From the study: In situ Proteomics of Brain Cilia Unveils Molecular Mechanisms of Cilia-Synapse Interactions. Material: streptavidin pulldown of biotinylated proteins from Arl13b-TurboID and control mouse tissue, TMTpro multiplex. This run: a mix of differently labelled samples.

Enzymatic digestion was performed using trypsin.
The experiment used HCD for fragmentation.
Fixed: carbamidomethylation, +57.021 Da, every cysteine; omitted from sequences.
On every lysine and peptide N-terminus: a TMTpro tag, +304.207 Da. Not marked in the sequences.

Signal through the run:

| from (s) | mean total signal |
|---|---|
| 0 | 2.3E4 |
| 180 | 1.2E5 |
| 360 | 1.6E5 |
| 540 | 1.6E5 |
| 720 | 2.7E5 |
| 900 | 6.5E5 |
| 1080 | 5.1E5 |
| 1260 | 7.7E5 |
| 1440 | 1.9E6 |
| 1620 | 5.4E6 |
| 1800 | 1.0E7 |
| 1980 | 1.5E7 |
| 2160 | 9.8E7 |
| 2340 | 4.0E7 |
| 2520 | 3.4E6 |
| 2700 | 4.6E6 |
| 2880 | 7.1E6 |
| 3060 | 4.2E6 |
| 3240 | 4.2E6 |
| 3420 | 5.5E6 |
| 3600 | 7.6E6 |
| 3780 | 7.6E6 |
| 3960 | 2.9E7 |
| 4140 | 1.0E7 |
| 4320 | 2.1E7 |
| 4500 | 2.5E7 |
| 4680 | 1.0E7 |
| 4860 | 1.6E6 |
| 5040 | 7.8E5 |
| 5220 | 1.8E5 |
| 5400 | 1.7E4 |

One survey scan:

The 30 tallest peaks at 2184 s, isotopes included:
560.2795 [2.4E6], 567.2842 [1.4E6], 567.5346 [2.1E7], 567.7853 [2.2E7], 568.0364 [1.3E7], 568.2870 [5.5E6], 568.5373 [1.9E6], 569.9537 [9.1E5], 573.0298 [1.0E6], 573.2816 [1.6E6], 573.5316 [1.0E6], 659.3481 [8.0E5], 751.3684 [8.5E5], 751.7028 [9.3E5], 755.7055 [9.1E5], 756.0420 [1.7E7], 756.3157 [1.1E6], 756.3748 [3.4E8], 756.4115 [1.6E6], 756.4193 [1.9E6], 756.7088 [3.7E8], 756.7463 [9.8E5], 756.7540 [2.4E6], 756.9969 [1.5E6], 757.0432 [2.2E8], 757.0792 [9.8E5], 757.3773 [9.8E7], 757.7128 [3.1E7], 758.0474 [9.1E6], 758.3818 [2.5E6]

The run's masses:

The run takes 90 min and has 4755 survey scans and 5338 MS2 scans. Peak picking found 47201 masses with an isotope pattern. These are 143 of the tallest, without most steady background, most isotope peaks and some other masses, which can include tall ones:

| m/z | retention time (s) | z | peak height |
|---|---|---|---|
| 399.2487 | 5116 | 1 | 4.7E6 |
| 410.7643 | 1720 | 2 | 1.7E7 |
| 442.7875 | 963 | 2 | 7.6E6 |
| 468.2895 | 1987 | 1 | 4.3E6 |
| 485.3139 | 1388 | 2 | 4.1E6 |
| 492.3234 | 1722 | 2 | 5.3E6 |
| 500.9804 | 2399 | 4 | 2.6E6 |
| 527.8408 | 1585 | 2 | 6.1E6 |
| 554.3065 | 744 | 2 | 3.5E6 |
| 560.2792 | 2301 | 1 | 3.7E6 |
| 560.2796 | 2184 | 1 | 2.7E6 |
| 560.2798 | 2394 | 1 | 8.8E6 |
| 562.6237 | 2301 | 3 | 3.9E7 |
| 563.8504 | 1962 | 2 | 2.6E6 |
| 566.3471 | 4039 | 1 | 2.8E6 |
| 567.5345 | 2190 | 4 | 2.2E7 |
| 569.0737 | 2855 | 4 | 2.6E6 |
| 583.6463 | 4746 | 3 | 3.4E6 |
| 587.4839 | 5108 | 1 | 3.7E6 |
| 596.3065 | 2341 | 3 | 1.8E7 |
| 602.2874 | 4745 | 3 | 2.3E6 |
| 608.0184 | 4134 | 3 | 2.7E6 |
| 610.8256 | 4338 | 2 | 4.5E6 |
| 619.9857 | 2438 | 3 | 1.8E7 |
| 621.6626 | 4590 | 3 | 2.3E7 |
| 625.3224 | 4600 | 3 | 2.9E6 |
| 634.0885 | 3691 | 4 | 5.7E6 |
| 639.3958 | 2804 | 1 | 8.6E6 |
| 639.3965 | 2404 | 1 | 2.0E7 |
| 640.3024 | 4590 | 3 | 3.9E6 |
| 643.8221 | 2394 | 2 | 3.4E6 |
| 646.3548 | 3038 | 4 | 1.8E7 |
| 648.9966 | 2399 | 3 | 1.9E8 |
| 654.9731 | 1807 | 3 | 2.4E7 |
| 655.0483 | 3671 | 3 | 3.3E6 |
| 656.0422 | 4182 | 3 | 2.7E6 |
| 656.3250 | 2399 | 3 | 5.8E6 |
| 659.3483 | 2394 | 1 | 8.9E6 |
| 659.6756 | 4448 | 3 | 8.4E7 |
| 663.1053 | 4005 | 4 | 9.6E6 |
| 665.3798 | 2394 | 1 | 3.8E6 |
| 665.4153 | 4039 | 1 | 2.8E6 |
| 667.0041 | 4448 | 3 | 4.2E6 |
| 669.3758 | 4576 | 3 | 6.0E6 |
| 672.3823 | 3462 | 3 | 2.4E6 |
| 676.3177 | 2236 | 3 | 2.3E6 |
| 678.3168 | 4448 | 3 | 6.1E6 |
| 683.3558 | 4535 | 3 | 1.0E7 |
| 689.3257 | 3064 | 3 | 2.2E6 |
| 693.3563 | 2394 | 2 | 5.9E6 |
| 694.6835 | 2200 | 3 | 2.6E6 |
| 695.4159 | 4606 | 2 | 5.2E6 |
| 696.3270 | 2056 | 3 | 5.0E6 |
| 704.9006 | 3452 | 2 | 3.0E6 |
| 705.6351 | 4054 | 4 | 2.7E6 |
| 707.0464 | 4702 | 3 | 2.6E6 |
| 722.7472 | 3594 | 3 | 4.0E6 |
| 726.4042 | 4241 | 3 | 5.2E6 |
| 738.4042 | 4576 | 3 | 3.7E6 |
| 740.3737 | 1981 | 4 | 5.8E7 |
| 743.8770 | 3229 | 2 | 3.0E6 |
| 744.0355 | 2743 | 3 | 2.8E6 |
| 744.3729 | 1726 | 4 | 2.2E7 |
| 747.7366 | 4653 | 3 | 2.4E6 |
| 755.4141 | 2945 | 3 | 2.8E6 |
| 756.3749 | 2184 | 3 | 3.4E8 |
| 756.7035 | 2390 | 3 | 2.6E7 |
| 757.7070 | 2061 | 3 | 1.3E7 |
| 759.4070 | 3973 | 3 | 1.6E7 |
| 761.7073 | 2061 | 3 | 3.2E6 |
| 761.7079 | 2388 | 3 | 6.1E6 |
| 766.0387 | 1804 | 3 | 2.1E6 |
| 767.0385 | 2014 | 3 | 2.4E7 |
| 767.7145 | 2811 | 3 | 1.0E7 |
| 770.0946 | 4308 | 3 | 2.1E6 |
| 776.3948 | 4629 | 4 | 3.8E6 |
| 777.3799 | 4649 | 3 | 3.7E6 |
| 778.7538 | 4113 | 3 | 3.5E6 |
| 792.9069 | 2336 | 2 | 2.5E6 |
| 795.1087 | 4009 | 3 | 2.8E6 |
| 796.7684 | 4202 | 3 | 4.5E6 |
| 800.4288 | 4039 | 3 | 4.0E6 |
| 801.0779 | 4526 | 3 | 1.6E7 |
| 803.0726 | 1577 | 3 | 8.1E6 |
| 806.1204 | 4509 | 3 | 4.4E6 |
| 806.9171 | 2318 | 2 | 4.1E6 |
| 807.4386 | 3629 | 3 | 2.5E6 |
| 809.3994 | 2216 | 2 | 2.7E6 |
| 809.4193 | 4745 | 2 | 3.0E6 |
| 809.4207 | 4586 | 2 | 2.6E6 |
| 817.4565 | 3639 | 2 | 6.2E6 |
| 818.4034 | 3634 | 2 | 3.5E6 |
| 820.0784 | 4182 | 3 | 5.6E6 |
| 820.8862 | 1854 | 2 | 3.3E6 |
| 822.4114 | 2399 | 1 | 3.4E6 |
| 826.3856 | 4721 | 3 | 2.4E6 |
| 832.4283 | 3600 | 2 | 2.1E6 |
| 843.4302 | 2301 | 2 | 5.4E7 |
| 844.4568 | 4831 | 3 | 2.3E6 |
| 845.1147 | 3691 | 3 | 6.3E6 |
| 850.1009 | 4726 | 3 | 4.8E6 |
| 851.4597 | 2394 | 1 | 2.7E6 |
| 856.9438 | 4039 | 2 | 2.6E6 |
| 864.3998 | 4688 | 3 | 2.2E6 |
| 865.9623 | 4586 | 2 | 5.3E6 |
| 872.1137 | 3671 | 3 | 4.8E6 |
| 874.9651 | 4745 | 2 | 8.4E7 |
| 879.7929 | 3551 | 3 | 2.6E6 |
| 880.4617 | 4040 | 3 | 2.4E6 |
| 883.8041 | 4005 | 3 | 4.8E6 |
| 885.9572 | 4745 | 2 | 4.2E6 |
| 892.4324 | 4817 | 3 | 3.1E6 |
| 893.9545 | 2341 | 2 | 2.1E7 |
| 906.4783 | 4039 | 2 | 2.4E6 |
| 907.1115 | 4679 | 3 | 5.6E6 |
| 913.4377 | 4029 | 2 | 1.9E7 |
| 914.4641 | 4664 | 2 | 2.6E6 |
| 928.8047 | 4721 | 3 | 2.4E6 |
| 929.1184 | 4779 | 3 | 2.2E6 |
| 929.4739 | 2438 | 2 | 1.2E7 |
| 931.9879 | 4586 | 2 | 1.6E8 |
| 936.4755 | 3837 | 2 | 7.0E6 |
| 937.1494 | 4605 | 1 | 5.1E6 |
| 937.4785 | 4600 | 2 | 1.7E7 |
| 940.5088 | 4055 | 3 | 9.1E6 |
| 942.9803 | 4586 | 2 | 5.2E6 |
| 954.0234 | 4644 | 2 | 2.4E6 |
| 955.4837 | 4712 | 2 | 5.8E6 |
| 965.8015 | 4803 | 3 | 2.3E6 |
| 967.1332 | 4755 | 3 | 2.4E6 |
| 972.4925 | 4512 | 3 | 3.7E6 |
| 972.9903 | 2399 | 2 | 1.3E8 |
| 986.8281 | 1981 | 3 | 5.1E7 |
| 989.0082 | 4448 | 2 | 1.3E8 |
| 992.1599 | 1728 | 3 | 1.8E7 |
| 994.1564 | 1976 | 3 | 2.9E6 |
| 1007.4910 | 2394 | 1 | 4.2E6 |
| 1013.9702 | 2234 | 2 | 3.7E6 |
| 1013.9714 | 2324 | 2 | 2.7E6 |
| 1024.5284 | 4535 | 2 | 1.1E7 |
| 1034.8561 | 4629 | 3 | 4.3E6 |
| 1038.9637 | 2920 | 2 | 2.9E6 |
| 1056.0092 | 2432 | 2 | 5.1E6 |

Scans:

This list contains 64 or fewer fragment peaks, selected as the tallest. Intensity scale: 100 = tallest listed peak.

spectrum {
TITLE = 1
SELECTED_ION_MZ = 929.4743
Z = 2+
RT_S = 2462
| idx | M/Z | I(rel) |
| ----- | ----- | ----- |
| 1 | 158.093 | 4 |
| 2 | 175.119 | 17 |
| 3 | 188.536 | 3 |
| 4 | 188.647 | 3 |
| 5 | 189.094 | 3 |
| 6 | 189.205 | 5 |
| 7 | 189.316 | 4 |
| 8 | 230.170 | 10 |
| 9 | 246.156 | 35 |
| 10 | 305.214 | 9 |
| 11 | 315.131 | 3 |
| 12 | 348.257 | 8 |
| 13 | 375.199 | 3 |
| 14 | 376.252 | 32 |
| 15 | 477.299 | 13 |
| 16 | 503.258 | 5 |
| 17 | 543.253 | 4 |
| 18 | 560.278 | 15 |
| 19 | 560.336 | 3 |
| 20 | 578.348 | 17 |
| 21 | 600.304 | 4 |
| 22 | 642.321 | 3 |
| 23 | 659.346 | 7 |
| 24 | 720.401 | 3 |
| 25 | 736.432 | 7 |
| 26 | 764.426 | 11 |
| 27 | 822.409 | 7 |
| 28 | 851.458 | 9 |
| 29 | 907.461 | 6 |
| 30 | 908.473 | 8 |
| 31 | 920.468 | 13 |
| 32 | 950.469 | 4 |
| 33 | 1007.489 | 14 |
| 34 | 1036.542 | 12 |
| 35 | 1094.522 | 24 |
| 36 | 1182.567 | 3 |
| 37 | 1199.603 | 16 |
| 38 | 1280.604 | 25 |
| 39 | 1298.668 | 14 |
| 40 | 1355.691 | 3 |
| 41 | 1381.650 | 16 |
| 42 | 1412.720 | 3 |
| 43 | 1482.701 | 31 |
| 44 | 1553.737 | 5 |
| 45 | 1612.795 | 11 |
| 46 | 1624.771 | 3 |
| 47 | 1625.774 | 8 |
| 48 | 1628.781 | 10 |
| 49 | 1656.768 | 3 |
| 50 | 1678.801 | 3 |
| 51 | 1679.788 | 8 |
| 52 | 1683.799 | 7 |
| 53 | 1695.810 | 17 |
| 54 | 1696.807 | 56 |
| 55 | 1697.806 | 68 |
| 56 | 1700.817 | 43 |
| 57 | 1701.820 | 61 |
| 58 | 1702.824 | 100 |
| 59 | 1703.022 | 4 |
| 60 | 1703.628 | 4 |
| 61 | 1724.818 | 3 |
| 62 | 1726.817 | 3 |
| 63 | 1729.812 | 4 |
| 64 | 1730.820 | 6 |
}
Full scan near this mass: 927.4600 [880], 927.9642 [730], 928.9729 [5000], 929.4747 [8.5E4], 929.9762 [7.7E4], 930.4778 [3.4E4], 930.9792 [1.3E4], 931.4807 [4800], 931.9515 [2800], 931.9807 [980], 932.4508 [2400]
Annotated peaks: 175.119 y1 +R | 246.156 y2 +A | 375.199 y3 +E | 503.258 y5 +GA | 560.278 y6 +G | 659.346 y7 +V | 822.409 y8 +Y | 950.469 y9 +Q | 1007.489 y10 +G | 1094.522 y11 +S | 1280.604 y12 +W | 1381.650 y13 +T | 1482.701 y14 +T | 376.252 b1 +A | 477.299 b2 +T | 578.348 b3 +T | 764.426 b4 +W | 851.458 b5 +S | 908.473 b6 +G | 1036.542 b7 +Q | 1199.603 b8 +Y | 1298.668 b9 +V | 1355.691 b10 +G | 1412.720 b11 +G | 1612.795 b13 +AE | 158.093 y1-NH3 | 543.253 y6-NH3 | 642.321 y7-NH3 | 560.336 b3-H2O | 1182.567 b8-NH3 | 348.257 a1 | 736.432 a4 | 920.468 parent-H2O 2+ | 315.131 int GGAE | 305.214 tag ion
Call: ATTWSGQYVGGAEAR
Probability: 99%
Runners-up: -
From: Streptavidin (P22629, Streptomyces avidinii), a common contaminant

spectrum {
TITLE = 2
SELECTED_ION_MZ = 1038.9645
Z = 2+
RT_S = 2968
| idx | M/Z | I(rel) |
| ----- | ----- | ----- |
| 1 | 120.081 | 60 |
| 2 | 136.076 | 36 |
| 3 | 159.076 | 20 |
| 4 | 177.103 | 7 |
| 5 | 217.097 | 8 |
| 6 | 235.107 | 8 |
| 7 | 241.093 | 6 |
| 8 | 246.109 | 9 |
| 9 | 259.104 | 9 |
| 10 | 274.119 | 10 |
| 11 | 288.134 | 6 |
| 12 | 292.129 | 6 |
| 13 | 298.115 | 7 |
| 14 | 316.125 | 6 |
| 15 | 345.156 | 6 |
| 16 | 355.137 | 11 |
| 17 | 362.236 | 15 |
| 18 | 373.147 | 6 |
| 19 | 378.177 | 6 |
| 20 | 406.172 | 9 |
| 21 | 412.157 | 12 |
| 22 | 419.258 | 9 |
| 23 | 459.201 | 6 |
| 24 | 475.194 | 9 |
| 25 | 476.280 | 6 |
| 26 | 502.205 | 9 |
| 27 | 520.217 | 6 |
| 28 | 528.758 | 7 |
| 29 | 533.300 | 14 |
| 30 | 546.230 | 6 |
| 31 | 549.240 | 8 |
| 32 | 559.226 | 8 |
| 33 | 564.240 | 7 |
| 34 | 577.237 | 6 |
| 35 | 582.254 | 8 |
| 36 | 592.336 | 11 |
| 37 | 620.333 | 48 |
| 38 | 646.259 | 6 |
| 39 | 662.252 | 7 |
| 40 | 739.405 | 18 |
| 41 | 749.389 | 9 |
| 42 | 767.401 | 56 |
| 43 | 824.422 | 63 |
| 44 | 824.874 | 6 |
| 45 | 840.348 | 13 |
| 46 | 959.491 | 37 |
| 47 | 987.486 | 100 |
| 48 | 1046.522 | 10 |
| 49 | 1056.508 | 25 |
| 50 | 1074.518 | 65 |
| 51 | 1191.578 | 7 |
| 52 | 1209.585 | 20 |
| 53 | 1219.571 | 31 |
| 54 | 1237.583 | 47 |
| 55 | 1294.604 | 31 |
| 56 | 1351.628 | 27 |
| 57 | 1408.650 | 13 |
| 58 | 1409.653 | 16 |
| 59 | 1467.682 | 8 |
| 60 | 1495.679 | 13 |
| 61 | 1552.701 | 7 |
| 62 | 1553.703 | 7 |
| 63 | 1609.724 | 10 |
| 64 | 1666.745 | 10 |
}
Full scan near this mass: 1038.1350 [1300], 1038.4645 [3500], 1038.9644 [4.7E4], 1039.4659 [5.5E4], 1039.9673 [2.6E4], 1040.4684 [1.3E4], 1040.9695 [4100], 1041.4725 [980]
Annotated peaks: 582.254 y7 | 840.348 y11 | 362.236 b1 +G | 419.258 b2 +G | 476.280 b3 +G | 533.300 b4 +G | 620.333 b5 +S | 767.401 b6 +F | 824.422 b7 +G | 987.486 b8 +Y | 1074.518 b9 +S | 1237.583 b10 +Y | 1294.604 b11 +G | 1351.628 b12 +G | 1408.650 b13 +G | 1495.679 b14 +S | 1552.701 b15 +G | 1609.724 b16 +G | 1666.745 b17 +G | 159.076 y2-H2O | 246.109 y3-H2O | 564.240 y7-H2O | 749.389 b6-H2O | 1056.508 b9-H2O | 1219.571 b10-H2O | 592.336 a5 | 739.405 a6 | 959.491 a8 | 1046.522 a9 | 1209.585 a10 | 1467.682 a14 | 217.097 int SF-H2O | 235.107 int SF | 259.104 int GGGS | 274.119 int GSF-H2O | 292.129 int GSF | 120.081 imm F | 136.076 imm Y | 1409.653 b13 isotope | 1553.703 b15 isotope
Call: GGGGSFGYSYGGGSGGGFSAS
Probability: 99%
Runners-up: -
From: Keratin, type I cytoskeletal 9 (KRT9, P35527, Homo sapiens) (or a close relative), a common contaminant

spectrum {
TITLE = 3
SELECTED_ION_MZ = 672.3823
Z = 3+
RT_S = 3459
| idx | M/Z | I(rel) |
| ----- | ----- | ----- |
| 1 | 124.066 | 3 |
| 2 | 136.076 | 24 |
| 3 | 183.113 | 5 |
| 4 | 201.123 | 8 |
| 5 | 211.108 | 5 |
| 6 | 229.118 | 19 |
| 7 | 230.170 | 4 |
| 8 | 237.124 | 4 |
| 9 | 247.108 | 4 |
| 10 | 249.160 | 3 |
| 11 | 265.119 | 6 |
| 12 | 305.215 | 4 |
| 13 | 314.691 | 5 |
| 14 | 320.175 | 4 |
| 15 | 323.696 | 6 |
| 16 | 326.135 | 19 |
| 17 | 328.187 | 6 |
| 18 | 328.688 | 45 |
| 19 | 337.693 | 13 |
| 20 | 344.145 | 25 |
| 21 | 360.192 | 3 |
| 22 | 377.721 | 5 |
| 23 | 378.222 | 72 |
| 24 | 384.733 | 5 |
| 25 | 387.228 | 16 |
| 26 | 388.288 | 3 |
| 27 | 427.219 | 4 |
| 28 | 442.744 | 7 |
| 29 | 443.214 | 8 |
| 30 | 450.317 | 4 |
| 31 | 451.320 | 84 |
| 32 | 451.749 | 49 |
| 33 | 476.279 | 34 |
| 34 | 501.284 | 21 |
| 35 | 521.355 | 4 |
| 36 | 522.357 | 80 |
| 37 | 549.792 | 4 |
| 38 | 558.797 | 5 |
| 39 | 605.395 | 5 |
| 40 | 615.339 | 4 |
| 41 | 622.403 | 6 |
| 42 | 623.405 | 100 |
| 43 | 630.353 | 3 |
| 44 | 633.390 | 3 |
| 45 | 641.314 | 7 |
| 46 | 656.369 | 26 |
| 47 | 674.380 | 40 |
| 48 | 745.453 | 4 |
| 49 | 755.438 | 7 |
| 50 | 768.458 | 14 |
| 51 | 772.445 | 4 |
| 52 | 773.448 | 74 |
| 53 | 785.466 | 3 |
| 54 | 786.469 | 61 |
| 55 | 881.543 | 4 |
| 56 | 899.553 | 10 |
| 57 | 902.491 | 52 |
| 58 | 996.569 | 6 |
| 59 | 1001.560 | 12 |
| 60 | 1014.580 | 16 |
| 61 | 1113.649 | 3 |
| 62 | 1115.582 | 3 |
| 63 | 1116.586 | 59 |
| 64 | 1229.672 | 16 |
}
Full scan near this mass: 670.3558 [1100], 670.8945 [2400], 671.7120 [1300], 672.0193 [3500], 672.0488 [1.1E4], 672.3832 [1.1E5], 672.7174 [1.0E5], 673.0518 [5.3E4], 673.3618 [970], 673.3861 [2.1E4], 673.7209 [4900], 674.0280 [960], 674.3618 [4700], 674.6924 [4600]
Annotated peaks: 451.320 y1 +K | 522.357 y2 +A | 623.405 y3 +T | 786.469 y4 +Y | 899.553 y5 +L | 1014.580 y6 +D | 1113.649 y7 +V | 476.279 b2 +GN | 674.380 b4 +PT | 773.448 b5 +V | 902.491 b6 +E | 1001.560 b7 +V | 1116.586 b8 +D | 1229.672 b9 +L | 605.395 y3-H2O | 768.458 y4-H2O | 384.733 y4-H2O 2+ | 881.543 y5-H2O | 996.569 y6-H2O | 656.369 b4-H2O | 755.438 b5-H2O | 745.453 a5 | 183.113 int TV-H2O | 201.123 int TV | 211.108 int VE-H2O | 229.118 int VE | 237.124 int YT-CO | 247.108 int YT-H2O | 265.119 int YT | 326.135 int EVD-H2O | 328.187 int VEV | 344.145 int EVD | 427.219 int PTVE | 443.214 int VEVD | 641.314 int PTVEVD | 136.076 imm Y | 305.215 tag ion
Call: GNPTVEVDLYTAK
Probability: 99%
Runners-up: -
From: Gamma-enolase (Eno2, P17183) (or a close relative)

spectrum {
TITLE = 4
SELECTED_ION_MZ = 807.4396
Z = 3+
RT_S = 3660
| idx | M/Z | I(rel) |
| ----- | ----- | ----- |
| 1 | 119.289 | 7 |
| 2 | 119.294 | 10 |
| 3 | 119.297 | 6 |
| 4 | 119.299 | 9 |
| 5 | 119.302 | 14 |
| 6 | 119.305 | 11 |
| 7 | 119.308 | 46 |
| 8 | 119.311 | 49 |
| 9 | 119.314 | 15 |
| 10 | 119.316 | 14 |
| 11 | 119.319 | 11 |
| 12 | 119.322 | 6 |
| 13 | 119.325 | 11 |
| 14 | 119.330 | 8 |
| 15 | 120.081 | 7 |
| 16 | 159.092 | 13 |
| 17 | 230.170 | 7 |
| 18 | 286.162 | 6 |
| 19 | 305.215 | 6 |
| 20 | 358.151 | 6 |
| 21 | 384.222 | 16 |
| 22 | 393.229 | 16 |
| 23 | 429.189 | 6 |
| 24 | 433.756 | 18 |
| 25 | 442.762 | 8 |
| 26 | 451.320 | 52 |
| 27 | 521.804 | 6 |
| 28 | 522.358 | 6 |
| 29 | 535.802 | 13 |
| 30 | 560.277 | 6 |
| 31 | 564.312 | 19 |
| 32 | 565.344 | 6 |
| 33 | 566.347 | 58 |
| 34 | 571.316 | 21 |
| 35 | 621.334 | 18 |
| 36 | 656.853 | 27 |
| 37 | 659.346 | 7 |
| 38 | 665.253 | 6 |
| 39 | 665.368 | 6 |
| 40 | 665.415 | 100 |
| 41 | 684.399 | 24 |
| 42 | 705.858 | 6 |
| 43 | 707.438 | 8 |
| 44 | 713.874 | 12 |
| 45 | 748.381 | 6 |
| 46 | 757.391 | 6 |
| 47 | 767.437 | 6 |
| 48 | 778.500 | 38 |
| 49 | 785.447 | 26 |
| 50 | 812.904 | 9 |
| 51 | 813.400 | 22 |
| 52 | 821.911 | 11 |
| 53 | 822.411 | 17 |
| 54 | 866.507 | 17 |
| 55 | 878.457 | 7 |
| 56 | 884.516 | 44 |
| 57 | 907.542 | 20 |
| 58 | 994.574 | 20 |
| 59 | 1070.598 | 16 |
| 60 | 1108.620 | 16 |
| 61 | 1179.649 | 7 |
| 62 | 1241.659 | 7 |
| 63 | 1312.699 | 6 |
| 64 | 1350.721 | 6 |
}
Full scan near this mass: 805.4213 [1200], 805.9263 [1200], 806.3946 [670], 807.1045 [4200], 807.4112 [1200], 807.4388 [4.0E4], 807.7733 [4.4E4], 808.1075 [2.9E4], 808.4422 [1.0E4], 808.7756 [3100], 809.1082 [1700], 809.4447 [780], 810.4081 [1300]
Annotated peaks: 451.320 y1 +K | 566.347 y2 +D | 665.415 y3 +V | 778.500 y4 +I | 907.542 y5 +E | 994.574 y6 +S | 1108.620 y7 +N | 1179.649 y8 +A | 1350.721 y10 +GN | 571.316 b2 +EH | 286.162 b2 2+ | 684.399 b3 +L | 785.447 b4 +T | 393.229 b4 2+ | 884.516 b5 +V | 442.762 b5 2+ | 1070.598 b6 +W | 535.802 b6 2+ | 564.312 b7 2+ +G | 1241.659 b8 +N | 621.334 b8 2+ | 1312.699 b9 +A | 656.853 b9 2+ | 713.874 b10 2+ +N | 757.391 b11 2+ +S | 821.911 b12 2+ +E | 878.457 b13 2+ +I | 767.437 b4-H2O | 384.222 b4-H2O 2+ | 866.507 b5-H2O | 433.756 b5-H2O 2+ | 748.381 b11-H2O 2+ | 812.904 b12-H2O 2+ | 813.400 b12-NH3 2+ | 358.151 int WGN | 429.189 int WGNA | 159.092 imm W | 305.215 tag ion | 822.411 b12 2+ isotope
Call: EHLTVWGNANSEIVDK
Probability: 99%
Runners-up: -
From: Lysophospholipase D GDPD1 (Gdpd1, Q9CRY7)

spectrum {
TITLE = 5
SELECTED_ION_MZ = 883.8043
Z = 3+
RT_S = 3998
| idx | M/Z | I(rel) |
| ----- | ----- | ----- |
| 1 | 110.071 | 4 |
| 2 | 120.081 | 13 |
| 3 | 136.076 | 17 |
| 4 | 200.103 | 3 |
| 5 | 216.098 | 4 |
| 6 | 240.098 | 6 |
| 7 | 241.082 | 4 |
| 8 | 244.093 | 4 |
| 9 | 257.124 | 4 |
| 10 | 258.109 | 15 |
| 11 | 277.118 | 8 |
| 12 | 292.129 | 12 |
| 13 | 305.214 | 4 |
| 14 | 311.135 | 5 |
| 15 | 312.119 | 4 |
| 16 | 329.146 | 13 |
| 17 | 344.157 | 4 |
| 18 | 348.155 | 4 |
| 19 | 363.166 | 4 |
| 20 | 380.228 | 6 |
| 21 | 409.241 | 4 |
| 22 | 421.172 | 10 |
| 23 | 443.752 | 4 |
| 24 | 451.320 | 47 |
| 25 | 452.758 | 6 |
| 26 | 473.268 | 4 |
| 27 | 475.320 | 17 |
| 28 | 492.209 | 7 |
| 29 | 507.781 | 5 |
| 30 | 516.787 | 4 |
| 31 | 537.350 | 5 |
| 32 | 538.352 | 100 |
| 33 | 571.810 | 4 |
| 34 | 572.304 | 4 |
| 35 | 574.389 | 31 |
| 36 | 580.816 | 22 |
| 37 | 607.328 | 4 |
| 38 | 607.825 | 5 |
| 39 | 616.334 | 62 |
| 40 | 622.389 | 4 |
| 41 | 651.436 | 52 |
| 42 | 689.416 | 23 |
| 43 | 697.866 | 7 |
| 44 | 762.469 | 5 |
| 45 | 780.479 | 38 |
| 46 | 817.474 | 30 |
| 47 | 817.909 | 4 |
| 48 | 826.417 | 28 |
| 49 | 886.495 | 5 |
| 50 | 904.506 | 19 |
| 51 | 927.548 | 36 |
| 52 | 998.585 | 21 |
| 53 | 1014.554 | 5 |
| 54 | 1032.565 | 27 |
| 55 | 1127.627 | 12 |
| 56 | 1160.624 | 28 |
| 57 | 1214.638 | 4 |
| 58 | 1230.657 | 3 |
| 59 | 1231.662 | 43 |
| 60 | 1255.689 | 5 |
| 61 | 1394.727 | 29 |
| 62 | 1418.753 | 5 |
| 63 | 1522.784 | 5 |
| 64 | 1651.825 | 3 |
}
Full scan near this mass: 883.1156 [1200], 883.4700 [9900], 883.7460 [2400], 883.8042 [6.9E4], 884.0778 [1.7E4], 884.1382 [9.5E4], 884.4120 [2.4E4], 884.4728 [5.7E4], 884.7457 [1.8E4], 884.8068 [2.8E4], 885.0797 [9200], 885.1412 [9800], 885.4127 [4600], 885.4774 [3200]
Annotated peaks: 451.320 y1 +K | 538.352 y2 +S | 651.436 y3 +I | 780.479 y4 +E | 927.548 y5 +F | 998.585 y6 +A | 1127.627 y7 +E | 1255.689 y8 +Q | 1418.753 y9 +Y | 475.320 b2 +GI | 574.389 b3 +V | 689.416 b4 +D | 817.474 b5 +Q | 904.506 b6 +S | 1032.565 b7 +Q | 1160.624 b8 +Q | 1231.662 b9 +A | 1394.727 b10 +Y | 1522.784 b11 +Q | 1651.825 b12 +E | 762.469 y4-H2O | 886.495 b6-H2O | 1014.554 b7-H2O | 1214.638 b9-NH3 | 200.103 int QA | 216.098 int QS | 240.098 int QE-H2O | 244.093 int DQ | 257.124 int QQ | 258.109 int QE | 277.118 int FE | 292.129 int YQ | 311.135 int QEA-H2O | 329.146 int QEA | 344.157 int QSQ | 348.155 int EAF | 363.166 int QAY | 421.172 int YQE | 492.209 int AYQE | 120.081 imm F | 136.076 imm Y | 305.214 tag ion
Call: GIVDQSQQAYQEAFEISK
Probability: 99%
Runners-up: -
From: 14-3-3 protein zeta/delta (Ywhaz, P63101)

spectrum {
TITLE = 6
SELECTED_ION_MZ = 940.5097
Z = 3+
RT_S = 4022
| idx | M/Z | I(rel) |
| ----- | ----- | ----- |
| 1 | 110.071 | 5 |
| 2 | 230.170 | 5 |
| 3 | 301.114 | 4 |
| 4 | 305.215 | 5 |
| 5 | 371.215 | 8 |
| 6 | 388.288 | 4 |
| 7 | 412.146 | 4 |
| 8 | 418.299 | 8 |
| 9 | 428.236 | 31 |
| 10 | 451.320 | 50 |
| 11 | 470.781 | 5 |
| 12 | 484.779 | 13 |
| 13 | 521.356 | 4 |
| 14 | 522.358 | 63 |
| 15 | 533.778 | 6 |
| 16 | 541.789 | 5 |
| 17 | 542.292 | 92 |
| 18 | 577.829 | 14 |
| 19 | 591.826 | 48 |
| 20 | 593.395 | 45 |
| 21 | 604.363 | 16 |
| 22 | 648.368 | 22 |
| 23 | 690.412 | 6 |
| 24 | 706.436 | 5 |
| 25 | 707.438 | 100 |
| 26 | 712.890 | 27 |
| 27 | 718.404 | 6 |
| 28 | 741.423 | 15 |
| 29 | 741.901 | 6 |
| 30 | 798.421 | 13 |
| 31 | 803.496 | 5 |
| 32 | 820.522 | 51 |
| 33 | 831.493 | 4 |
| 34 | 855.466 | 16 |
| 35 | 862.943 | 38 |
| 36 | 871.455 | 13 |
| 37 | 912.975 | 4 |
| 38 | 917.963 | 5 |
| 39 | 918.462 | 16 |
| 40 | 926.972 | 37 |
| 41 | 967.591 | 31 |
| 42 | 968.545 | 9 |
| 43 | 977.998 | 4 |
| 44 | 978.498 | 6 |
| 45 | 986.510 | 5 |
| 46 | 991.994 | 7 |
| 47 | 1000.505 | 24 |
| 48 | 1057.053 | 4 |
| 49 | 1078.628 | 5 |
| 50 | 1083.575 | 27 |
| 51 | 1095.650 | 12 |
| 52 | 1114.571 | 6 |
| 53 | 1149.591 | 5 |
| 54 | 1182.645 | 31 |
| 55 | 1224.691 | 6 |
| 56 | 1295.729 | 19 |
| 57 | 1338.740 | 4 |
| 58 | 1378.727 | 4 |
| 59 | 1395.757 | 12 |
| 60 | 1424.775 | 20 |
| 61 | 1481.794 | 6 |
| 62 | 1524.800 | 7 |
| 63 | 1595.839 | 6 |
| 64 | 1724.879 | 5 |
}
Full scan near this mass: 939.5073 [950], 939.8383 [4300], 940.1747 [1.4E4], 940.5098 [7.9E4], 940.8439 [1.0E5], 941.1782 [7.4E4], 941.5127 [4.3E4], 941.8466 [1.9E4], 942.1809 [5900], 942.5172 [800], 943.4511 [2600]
Annotated peaks: 451.320 y1 +K | 522.358 y2 +A | 593.395 y3 +A | 707.438 y4 +N | 820.522 y5 +I | 967.591 y6 +F | 1095.650 y7 +Q | 1224.691 y8 +E | 1338.740 y9 +N | 1395.757 y10 +G | 1524.800 y11 +E | 418.299 b1 +L | 604.363 b3 +GE | 741.423 b4 +H | 371.215 b4 2+ | 855.466 b5 +N | 428.236 b5 2+ | 968.545 b6 +I | 484.779 b6 2+ | 1083.575 b7 +D | 542.292 b7 2+ | 1182.645 b8 +V | 591.826 b8 2+ | 1295.729 b9 +L | 648.368 b9 2+ | 1424.775 b10 +E | 712.890 b10 2+ | 1481.794 b11 +G | 1595.839 b12 +N | 798.421 b12 2+ | 1724.879 b13 +E | 862.943 b13 2+ | 926.972 b14 2+ +Q | 1000.505 b15 2+ +F | 1057.053 b16 2+ +I | 1149.591 b18 2+ +NA | 690.412 y4-NH3 | 803.496 y5-NH3 | 1078.628 y7-NH3 | 1378.727 y10-NH3 | 533.778 b7-NH3 2+ | 917.963 b14-H2O 2+ | 918.462 b14-NH3 2+ | 991.994 b15-NH3 2+ | 301.114 int EGN | 110.071 imm H | 305.215 tag ion
Call: LGEHNIDVLEGNEQFINAAK
Probability: 99%
Runners-up: -
From: Trypsin (P00761, Sus scrofa), a common contaminant

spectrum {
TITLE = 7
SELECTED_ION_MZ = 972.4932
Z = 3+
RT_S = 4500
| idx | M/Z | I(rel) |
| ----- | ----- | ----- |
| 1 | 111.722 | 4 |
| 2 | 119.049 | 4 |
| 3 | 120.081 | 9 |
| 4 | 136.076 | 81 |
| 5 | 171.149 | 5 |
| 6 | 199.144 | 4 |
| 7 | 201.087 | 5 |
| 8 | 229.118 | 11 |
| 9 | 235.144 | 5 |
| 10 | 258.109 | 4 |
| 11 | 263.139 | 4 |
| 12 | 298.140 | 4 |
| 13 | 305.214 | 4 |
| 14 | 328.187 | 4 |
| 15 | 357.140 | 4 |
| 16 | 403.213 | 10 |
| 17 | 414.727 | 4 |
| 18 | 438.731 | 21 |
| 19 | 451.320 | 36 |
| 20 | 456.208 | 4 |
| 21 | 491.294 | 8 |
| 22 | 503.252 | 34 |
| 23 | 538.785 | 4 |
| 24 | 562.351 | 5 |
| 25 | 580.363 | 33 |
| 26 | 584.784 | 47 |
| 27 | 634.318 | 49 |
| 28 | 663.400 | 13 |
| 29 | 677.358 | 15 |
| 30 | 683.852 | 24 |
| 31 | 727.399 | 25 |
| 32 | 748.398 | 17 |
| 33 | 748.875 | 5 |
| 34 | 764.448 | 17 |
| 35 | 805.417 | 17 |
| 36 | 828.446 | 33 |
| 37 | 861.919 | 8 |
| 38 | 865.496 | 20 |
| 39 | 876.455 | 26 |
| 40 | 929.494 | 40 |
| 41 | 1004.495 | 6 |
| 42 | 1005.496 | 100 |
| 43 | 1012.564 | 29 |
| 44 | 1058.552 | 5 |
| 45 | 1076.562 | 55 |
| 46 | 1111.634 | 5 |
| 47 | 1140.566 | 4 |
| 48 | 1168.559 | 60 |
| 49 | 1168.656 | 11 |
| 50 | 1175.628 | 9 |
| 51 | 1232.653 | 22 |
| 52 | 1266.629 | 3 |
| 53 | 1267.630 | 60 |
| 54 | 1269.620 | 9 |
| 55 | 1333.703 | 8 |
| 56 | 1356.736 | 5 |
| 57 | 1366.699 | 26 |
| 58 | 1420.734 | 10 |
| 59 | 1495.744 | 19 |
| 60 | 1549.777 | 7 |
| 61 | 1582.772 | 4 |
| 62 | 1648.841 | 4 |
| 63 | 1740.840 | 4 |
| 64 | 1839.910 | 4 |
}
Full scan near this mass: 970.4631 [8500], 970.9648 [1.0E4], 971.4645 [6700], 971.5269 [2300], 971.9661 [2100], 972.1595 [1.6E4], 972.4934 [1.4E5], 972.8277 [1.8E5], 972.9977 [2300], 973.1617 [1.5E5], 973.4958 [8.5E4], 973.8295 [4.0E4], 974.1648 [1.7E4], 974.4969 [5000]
Annotated peaks: 451.320 y1 +K | 580.363 y2 +E | 727.399 y3 +M(+15.99) | 828.446 y4 +T | 414.727 y4 2+ | 929.494 y5 +T | 1076.562 y6 +F | 538.785 y6 2+ | 1175.628 y7 +V | 1232.653 y8 +G | 1333.703 y9 +T | 1420.734 y10 +S | 1549.777 y11 +E | 1648.841 y12 +V | 491.294 b1 +W | 677.358 b3 +GE | 748.398 b4 +A | 805.417 b5 +G | 876.455 b6 +A | 1005.496 b7 +E | 1168.559 b8 +Y | 1267.630 b9 +V | 1366.699 b10 +V | 1495.744 b11 +E | 1582.772 b12 +S | 1740.840 b14 +TG | 1839.910 b15 +V | 562.351 y2-H2O | 663.400 y3-CH4SO | 764.448 y4-CH4SO | 865.496 y5-CH4SO | 1012.564 y6-CH4SO | 1058.552 y6-H2O | 1111.634 y7-CH4SO | 1168.656 y8-CH4SO | 1356.736 y10-CH4SO | 1140.566 a8 | 171.149 int VV-CO | 199.144 int VV | 201.087 int EA | 229.118 int VE | 235.144 int YV-CO | 258.109 int GEA | 263.139 int YV | 328.187 int VVE | 120.081 imm F | 136.076 imm Y | 305.214 tag ion
Call: WGEAGAEYVVESTGVFTTM(+15.99)EK
Probability: 99%
Runners-up: -
From: Glyceraldehyde-3-phosphate dehydrogenase (Gapdh, P16858)

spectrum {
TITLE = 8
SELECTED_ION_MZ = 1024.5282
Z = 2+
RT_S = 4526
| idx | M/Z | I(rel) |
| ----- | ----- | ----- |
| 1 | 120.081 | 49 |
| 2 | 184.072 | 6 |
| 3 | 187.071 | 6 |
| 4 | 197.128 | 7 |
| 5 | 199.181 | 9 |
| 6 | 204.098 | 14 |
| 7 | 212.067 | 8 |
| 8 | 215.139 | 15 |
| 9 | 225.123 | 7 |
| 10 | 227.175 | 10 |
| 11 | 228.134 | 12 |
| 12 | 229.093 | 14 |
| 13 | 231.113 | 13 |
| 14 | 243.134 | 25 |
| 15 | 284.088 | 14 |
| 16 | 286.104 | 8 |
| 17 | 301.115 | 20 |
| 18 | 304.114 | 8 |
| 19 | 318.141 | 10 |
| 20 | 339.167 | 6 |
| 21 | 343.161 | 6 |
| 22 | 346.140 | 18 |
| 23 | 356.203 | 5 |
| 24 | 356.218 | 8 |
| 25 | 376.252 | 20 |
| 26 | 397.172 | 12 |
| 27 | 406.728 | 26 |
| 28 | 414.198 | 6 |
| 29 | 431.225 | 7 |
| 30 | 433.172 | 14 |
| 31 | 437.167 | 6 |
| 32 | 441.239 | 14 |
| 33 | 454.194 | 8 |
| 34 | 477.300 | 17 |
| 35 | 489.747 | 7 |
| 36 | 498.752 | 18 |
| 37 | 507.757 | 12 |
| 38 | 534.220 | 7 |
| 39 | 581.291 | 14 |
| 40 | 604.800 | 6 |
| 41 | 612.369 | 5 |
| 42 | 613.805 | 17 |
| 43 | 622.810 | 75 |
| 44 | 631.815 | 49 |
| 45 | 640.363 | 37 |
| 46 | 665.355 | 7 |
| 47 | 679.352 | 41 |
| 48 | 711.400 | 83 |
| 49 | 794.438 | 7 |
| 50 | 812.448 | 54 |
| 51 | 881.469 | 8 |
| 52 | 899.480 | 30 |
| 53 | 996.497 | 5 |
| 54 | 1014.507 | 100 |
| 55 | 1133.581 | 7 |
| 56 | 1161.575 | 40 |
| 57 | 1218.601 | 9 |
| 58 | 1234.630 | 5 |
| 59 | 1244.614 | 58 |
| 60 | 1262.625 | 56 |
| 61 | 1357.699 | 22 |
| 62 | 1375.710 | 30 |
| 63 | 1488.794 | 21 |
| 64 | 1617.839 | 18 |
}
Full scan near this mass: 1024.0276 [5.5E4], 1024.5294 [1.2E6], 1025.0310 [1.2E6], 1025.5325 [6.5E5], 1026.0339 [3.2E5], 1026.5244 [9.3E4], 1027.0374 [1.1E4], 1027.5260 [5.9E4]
Annotated peaks: 204.098 y2 +NA | 318.141 y3 +N | 431.225 y4 +L | 376.252 b1 +A | 477.300 b2 +T | 640.363 b3 +Y | 711.400 b4 +A | 812.448 b5 +T | 899.480 b6 +S | 1014.507 b7 +D | 1161.575 b8 +F | 1262.625 b9 +T | 1375.710 b10 +L | 1488.794 b11 +L | 1617.839 b12 +E | 187.071 y2-NH3 | 301.115 y3-NH3 | 414.198 y4-NH3 | 1218.601 y11-H2O | 794.438 b5-H2O | 881.469 b6-H2O | 996.497 b7-H2O | 1244.614 b9-H2O | 1357.699 b10-H2O | 612.369 a3 | 1133.581 a8 | 1234.630 a9 | 197.128 int TL-H2O | 199.181 int LL-CO | 215.139 int TL | 225.123 int LE-H2O | 227.175 int LL | 228.134 int LN | 229.093 int NN | 243.134 int LE | 286.104 int TSD-H2O | 304.114 int TSD | 356.218 int LLE | 120.081 imm F
Call: ATYATSDFTLLELNNA
Probability: 99%
Runners-up: -
From: Protease 1 (P15636, Achromobacter lyticus), a common contaminant

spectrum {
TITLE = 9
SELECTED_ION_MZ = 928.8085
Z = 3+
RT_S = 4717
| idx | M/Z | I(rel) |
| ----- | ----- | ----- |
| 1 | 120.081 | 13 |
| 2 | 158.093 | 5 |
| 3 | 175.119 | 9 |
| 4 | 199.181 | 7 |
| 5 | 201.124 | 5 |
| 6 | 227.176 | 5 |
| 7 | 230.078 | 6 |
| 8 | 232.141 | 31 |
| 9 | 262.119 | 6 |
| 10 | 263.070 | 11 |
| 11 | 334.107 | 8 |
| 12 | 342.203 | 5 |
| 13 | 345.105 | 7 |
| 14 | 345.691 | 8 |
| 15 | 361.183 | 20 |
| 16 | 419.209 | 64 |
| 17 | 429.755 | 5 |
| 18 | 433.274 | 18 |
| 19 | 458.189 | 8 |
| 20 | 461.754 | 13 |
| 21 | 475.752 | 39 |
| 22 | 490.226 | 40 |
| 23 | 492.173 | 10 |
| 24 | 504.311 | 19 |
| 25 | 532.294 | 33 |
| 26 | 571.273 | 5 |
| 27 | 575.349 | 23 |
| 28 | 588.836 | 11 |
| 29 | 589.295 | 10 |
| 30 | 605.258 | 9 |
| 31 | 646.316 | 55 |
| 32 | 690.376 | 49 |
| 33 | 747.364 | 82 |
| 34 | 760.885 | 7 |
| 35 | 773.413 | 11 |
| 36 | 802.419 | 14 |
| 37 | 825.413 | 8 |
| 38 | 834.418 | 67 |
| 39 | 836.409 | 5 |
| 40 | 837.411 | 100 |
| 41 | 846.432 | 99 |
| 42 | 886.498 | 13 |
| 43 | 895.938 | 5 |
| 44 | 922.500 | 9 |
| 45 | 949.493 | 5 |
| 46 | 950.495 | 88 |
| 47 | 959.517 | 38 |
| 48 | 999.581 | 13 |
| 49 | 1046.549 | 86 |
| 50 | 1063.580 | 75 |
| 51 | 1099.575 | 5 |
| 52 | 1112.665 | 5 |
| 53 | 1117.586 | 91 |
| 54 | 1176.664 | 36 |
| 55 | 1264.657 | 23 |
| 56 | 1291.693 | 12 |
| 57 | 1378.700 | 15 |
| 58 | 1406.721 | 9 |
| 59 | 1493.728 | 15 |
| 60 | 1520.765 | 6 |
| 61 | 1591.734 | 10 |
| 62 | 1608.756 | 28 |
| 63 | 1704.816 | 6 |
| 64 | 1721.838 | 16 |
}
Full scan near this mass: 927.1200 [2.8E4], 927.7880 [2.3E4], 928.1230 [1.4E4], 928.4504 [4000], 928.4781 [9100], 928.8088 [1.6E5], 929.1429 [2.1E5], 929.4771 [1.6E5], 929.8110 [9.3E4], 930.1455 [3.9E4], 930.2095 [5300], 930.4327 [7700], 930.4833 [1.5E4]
Annotated peaks: 175.119 y1 +R | 232.141 y2 +G | 361.183 y3 +E | 490.226 y4 +E | 589.295 y5 +V | 646.316 y6 +G | 747.364 y7 +T | 846.432 y8 +V | 959.517 y9 +I | 1046.549 y10 +S | 1117.586 y11 +A | 1264.657 y12 +F | 1378.700 y13 +N | 1493.728 y14 +D | 1608.756 y15 +D | 1721.838 y16 +L | 433.274 b1 +Q | 504.311 b2 +A | 575.349 b3 +A | 690.376 b4 +D | 837.411 b5 +M(+15.99) | 950.495 b6 +I | 1063.580 b7 +L | 1176.664 b8 +L | 1291.693 b9 +D | 1406.721 b10 +D | 1520.765 b11 +N | 158.093 y1-NH3 | 1099.575 y11-H2O | 1591.734 y15-NH3 | 1704.816 y16-NH3 | 773.413 b5-CH4SO | 886.498 b6-CH4SO | 999.581 b7-CH4SO | 1112.665 b8-CH4SO | 922.500 a6 | 199.181 int IL-CO | 201.124 int SI | 227.176 int IL | 230.078 int DN | 262.119 int NF | 263.070 int DM(+15.99) | 334.107 int ADM(+15.99) | 342.203 int LLD | 345.105 int DDN | 458.189 int LDDN | 492.173 int DDNF | 120.081 imm F
Call: QAADM(+15.99)ILLDDNFASIVTGVEEGR
Probability: 99%
Runners-up: -
From: Sodium/potassium-transporting ATPase subunit alpha-3 (Atp1a3, Q6PIC6) (or a close relative)

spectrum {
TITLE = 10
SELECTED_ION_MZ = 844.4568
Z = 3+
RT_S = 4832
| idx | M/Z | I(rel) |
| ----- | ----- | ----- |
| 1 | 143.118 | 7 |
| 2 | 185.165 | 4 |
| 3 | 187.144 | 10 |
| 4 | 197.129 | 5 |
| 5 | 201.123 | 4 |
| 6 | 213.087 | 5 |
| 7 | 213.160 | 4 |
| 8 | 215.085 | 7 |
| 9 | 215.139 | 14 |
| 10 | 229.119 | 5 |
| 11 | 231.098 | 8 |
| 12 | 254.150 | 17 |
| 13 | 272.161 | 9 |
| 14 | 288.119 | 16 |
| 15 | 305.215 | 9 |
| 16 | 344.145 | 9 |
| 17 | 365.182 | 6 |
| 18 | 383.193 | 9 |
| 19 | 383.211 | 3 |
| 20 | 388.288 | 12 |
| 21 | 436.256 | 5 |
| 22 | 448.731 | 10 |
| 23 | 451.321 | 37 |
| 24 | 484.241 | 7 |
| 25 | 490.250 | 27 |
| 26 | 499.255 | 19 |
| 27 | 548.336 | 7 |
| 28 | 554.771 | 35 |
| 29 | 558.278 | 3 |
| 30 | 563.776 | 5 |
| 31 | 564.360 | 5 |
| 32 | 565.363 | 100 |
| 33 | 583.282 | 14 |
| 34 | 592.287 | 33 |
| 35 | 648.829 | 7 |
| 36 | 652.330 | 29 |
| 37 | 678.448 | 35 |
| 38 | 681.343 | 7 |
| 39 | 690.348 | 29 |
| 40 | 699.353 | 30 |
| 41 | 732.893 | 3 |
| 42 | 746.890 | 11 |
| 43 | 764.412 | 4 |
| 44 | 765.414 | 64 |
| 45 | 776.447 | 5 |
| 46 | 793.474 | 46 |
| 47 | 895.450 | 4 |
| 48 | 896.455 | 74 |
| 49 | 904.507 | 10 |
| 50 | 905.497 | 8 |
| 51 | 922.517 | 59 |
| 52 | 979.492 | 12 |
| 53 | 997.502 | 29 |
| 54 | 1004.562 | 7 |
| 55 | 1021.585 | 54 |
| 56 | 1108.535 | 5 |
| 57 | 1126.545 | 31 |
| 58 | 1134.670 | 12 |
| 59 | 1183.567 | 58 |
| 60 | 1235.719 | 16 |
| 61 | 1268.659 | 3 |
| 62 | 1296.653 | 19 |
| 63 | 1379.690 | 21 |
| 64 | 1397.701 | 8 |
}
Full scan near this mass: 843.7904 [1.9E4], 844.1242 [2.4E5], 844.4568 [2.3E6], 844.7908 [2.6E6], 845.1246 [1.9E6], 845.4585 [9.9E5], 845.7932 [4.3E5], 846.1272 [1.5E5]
Annotated peaks: 451.321 y1 +K | 565.363 y2 +N | 678.448 y3 +I | 793.474 y4 +D | 922.517 y5 +E | 1021.585 y6 +V | 1134.670 y7 +I | 1235.719 y8 +T | 436.256 b1 +M | 652.330 b3 +TD | 765.414 b4 +I | 896.455 b5 +M | 997.502 b6 +T | 1126.545 b7 +E | 1183.567 b8 +G | 1296.653 b9 +I | 1397.701 b10 +T | 548.336 y2-NH3 | 776.447 y4-NH3 | 904.507 y5-H2O | 905.497 y5-NH3 | 1004.562 y6-NH3 | 979.492 b6-H2O | 1108.535 b7-H2O | 1379.690 b10-H2O | 1268.659 a9 | 185.165 int IV-CO | 187.144 int IT-CO | 197.129 int IT-H2O | 201.123 int DI-CO | 213.087 int TE-H2O | 213.160 int IV | 215.139 int IT | 229.119 int DI | 231.098 int TE | 254.150 int GIT-H2O | 272.161 int GIT | 288.119 int TEG | 344.145 int VED | 305.215 tag ion
Call: MTDIMTEGITIVEDINK
Probability: 99%
Runners-up: -
From: Syntaxin-binding protein 1 (Stxbp1, O08599)

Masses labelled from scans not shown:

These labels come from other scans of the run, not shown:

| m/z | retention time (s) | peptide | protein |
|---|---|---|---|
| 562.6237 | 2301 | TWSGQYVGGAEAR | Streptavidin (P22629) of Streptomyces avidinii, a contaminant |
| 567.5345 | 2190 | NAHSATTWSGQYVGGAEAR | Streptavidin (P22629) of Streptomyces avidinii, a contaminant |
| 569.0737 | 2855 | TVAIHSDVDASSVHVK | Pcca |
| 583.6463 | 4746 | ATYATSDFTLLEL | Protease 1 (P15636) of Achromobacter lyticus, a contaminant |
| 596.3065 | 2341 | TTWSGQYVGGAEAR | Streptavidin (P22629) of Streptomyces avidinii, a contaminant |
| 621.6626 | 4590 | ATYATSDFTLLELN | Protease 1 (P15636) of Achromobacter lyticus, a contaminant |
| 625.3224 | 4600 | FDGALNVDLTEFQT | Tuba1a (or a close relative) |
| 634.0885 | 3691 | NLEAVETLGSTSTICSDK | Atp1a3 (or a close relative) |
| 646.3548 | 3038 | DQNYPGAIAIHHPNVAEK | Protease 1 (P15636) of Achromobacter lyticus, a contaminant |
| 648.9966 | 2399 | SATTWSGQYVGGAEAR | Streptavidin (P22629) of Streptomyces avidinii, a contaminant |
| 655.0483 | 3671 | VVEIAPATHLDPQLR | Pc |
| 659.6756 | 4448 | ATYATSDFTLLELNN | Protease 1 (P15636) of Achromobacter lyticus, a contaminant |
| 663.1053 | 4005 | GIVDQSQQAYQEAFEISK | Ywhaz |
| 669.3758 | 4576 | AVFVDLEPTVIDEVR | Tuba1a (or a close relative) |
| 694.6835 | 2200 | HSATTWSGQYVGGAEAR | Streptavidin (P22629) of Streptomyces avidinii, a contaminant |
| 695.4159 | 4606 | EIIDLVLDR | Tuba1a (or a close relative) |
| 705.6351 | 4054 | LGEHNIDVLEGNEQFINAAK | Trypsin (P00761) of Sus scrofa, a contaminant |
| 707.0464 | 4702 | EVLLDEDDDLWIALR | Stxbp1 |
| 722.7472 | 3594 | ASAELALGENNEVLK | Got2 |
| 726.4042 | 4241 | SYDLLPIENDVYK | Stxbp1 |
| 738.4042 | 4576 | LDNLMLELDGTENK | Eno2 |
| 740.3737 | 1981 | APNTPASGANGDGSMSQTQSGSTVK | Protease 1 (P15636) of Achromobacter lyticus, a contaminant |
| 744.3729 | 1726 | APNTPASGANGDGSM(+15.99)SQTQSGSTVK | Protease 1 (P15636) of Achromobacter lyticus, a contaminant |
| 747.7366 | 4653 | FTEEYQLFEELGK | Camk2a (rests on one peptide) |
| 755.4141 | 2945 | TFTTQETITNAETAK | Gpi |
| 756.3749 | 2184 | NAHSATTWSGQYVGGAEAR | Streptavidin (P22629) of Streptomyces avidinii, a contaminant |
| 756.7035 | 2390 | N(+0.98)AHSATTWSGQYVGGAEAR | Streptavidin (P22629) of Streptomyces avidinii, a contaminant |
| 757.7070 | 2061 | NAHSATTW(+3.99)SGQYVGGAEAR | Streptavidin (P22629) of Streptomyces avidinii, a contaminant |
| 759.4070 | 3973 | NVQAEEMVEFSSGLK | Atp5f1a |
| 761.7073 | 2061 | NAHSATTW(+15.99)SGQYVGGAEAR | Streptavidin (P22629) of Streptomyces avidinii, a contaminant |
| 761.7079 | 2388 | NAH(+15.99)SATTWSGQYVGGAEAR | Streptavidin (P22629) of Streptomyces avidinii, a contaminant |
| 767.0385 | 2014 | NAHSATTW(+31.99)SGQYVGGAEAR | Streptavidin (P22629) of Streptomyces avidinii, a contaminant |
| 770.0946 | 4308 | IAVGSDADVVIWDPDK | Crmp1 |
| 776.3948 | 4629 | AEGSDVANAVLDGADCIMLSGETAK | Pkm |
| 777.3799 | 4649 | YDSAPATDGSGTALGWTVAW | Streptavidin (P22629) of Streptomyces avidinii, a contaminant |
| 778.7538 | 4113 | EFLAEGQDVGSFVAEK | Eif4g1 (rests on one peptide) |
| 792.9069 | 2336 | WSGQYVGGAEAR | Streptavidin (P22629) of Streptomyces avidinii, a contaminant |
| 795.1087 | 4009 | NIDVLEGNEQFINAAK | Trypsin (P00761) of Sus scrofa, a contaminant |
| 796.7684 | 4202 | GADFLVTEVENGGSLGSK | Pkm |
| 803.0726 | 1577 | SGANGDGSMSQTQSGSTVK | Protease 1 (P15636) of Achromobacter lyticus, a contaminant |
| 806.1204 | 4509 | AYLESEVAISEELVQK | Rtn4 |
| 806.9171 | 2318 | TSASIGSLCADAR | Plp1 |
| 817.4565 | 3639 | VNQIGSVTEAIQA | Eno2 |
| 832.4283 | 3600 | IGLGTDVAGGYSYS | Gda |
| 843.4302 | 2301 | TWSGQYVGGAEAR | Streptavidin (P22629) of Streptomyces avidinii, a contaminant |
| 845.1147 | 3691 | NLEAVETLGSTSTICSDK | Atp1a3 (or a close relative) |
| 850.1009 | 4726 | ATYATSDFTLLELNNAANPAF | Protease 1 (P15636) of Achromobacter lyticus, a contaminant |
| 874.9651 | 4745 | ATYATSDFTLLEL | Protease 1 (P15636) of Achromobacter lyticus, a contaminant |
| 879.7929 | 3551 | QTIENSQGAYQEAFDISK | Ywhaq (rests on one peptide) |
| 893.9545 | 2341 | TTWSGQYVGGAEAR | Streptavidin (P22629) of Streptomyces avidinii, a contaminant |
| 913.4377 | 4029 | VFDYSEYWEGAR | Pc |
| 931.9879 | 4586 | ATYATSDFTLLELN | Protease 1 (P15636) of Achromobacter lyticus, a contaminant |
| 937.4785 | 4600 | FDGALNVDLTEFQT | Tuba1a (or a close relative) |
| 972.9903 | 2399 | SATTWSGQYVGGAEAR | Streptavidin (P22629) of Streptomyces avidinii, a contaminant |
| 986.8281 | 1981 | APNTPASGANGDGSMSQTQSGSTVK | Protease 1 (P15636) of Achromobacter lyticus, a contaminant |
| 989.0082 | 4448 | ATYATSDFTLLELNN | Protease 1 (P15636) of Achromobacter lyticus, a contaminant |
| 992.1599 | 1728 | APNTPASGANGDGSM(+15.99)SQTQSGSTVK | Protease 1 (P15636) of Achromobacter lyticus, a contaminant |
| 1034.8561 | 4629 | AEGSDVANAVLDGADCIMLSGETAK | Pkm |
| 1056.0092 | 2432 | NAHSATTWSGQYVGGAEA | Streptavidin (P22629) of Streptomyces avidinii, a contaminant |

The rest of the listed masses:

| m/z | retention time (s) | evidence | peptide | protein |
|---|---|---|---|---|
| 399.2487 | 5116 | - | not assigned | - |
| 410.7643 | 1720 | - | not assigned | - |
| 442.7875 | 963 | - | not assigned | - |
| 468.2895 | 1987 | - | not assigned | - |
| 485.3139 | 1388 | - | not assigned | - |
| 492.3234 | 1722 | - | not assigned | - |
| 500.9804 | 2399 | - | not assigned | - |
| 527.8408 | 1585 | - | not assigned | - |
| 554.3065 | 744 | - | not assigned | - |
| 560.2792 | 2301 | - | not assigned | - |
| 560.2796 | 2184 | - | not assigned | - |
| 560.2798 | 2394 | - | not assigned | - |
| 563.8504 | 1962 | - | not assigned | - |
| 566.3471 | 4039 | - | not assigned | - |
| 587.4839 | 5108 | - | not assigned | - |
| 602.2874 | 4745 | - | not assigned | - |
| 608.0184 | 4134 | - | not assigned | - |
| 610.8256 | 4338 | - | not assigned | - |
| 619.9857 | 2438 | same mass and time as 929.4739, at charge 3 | ATTWSGQYVGGAEAR | Streptavidin (P22629) of Streptomyces avidinii, a contaminant |
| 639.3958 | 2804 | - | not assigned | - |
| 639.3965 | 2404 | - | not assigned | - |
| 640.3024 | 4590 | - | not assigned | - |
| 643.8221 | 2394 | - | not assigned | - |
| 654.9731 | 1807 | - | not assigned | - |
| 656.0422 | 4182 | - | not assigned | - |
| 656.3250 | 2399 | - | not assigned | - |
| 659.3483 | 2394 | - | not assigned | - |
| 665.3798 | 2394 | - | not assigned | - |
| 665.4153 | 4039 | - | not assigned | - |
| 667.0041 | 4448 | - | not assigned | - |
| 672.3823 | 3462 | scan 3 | GNPTVEVDLYTAK | Eno2 (or a close relative) |
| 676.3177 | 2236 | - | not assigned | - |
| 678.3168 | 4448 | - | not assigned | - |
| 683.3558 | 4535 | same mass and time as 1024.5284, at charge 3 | ATYATSDFTLLELNNA | Protease 1 (P15636) of Achromobacter lyticus, a contaminant |
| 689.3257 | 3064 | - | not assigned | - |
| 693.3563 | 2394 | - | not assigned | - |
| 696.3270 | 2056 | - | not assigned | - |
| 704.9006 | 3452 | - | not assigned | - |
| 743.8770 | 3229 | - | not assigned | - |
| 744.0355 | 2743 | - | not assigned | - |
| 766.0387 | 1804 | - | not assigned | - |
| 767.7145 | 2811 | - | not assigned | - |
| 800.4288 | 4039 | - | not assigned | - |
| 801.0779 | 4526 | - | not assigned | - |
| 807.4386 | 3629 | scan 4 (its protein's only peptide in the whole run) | EHLTVWGNANSEIVDK | Gdpd1 (rests on one peptide) |
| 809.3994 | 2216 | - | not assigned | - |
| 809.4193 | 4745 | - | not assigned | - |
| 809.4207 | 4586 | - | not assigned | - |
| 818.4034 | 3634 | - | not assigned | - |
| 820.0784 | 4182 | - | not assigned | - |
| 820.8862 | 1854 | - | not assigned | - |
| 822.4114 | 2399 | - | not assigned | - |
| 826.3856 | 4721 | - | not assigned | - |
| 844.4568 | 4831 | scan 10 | MTDIMTEGITIVEDINK | Stxbp1 |
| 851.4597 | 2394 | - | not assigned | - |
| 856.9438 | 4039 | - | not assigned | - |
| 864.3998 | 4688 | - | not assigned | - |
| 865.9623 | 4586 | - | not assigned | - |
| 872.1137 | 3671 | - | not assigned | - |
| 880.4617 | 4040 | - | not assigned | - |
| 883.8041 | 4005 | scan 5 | GIVDQSQQAYQEAFEISK | Ywhaz |
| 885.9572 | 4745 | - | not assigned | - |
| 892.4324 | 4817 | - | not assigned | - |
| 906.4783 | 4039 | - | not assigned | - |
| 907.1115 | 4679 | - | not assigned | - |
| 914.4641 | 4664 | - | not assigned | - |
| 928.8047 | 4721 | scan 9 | QAADM(+15.99)ILLDDNFASIVTGVEEGR | Atp1a3 (or a close relative) |
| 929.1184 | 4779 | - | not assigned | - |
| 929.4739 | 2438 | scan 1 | ATTWSGQYVGGAEAR | Streptavidin (P22629) of Streptomyces avidinii, a contaminant |
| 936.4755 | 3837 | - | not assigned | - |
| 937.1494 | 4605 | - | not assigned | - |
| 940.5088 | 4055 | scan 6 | LGEHNIDVLEGNEQFINAAK | Trypsin (P00761) of Sus scrofa, a contaminant |
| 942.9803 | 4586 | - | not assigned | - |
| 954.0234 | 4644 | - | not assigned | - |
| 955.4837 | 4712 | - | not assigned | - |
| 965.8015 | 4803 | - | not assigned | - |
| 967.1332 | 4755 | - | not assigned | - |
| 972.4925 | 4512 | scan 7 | WGEAGAEYVVESTGVFTTM(+15.99)EK | Gapdh |
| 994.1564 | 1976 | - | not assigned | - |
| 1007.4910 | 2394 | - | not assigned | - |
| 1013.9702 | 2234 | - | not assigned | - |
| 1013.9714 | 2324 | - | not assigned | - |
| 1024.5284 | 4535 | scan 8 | ATYATSDFTLLELNNA | Protease 1 (P15636) of Achromobacter lyticus, a contaminant |
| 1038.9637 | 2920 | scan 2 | GGGGSFGYSYGGGSGGGFSAS | KRT9 of Homo sapiens (or a close relative), a contaminant |

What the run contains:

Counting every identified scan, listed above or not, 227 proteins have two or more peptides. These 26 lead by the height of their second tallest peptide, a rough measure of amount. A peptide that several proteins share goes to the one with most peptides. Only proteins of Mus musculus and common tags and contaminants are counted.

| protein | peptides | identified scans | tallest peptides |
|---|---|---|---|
| Streptavidin (P22629, Streptomyces avidinii), a common contaminant | 29 | 167 | 3.4E8 1.9E8 3.9E7 |
| Protease 1 (P15636, Achromobacter lyticus), a common contaminant | 34 | 98 | 1.6E8 1.3E8 8.4E7 |
| Pyruvate carboxylase, mitochondrial (Pc, Q05920) | 49 | 72 | 2.3E8 1.9E7 3.3E6 |
| Tubulin alpha-1A chain (Tuba1a, P68369) (or a close relative) | 15 | 32 | 1.7E7 6.0E6 5.2E6 |
| Pyruvate kinase PKM (Pkm, P52480) | 12 | 28 | 4.5E6 4.3E6 2.0E6 |
| Gamma-enolase (Eno2, P17183) | 11 | 13 | 6.2E6 3.7E6 2.4E6 |
| Trypsin (P00761, Sus scrofa), a common contaminant | 7 | 15 | 9.1E6 2.8E6 7.6E5 |
| Propionyl-CoA carboxylase alpha chain, mitochondrial (Pcca, Q91ZA3) | 19 | 30 | 1.8E7 2.6E6 1.3E6 |
| Syntaxin-binding protein 1 (Stxbp1, O08599) | 13 | 22 | 5.2E6 2.6E6 2.3E6 |
| Sodium/potassium-transporting ATPase subunit alpha-3 (Atp1a3, Q6PIC6) | 12 | 22 | 6.3E6 2.4E6 7.1E5 |
| Glyceraldehyde-3-phosphate dehydrogenase (Gapdh, P16858) | 15 | 28 | 3.7E6 1.7E6 9.1E5 |
| Non-selective voltage-gated ion channel VDAC1 (Vdac1, Q60932) | 4 | 8 | 2.2E6 1.6E6 5.4E5 |
| Plasma membrane calcium-transporting ATPase 1 (Atp2b1, G5E829) | 4 | 8 | 1.9E6 1.6E6 1.9E5 |
| Unconventional myosin-Va (Myo5a, Q99104) | 8 | 10 | 1.3E6 1.2E6 2.3E5 |
| 14-3-3 protein zeta/delta (Ywhaz, P63101) | 2 | 5 | 9.6E6 1.1E6 |
| Creatine kinase B-type (Ckb, Q04447) | 8 | 13 | 1.6E6 7.8E5 3.9E5 |
| Tenascin-R (Tnr, Q8BYI9) | 12 | 14 | 8.3E5 7.7E5 5.0E5 |
| Keratin, type II cytoskeletal 1 (KRT1, P04264, Homo sapiens), a common contaminant | 18 | 23 | 1.3E6 7.6E5 7.0E5 |
| Keratin, type I cytoskeletal 10 (KRT10, P13645, Homo sapiens), a common contaminant | 12 | 16 | 1.1E6 7.3E5 7.0E5 |
| ATP synthase F(1) complex subunit gamma, mitochondrial (Atp5f1c, Q91VR2) | 2 | 2 | 1.2E6 7.3E5 |
| Glycogen phosphorylase, brain form (Pygb, Q8CI94) | 9 | 10 | 8.0E5 7.1E5 1.7E5 |
| ATP synthase F(1) complex catalytic subunit beta, mitochondrial (Atp5f1b, P56480) | 9 | 13 | 1.8E6 7.0E5 4.8E5 |
| Keratin, type II cytoskeletal 2 epidermal (KRT2, P35908, Homo sapiens), a common contaminant | 11 | 16 | 7.3E5 6.4E5 3.9E5 |
| Sarcoplasmic/endoplasmic reticulum calcium ATPase 2 (Atp2a2, O55143) | 6 | 7 | 8.3E5 6.4E5 2.0E5 |
| Dihydropyrimidinase-related protein 2 (Dpysl2, O08553) | 8 | 11 | 1.2E6 5.9E5 1.8E5 |
| Keratin, type I cytoskeletal 9 (KRT9, P35527, Homo sapiens), a common contaminant | 15 | 29 | 2.9E6 5.5E5 3.8E5 |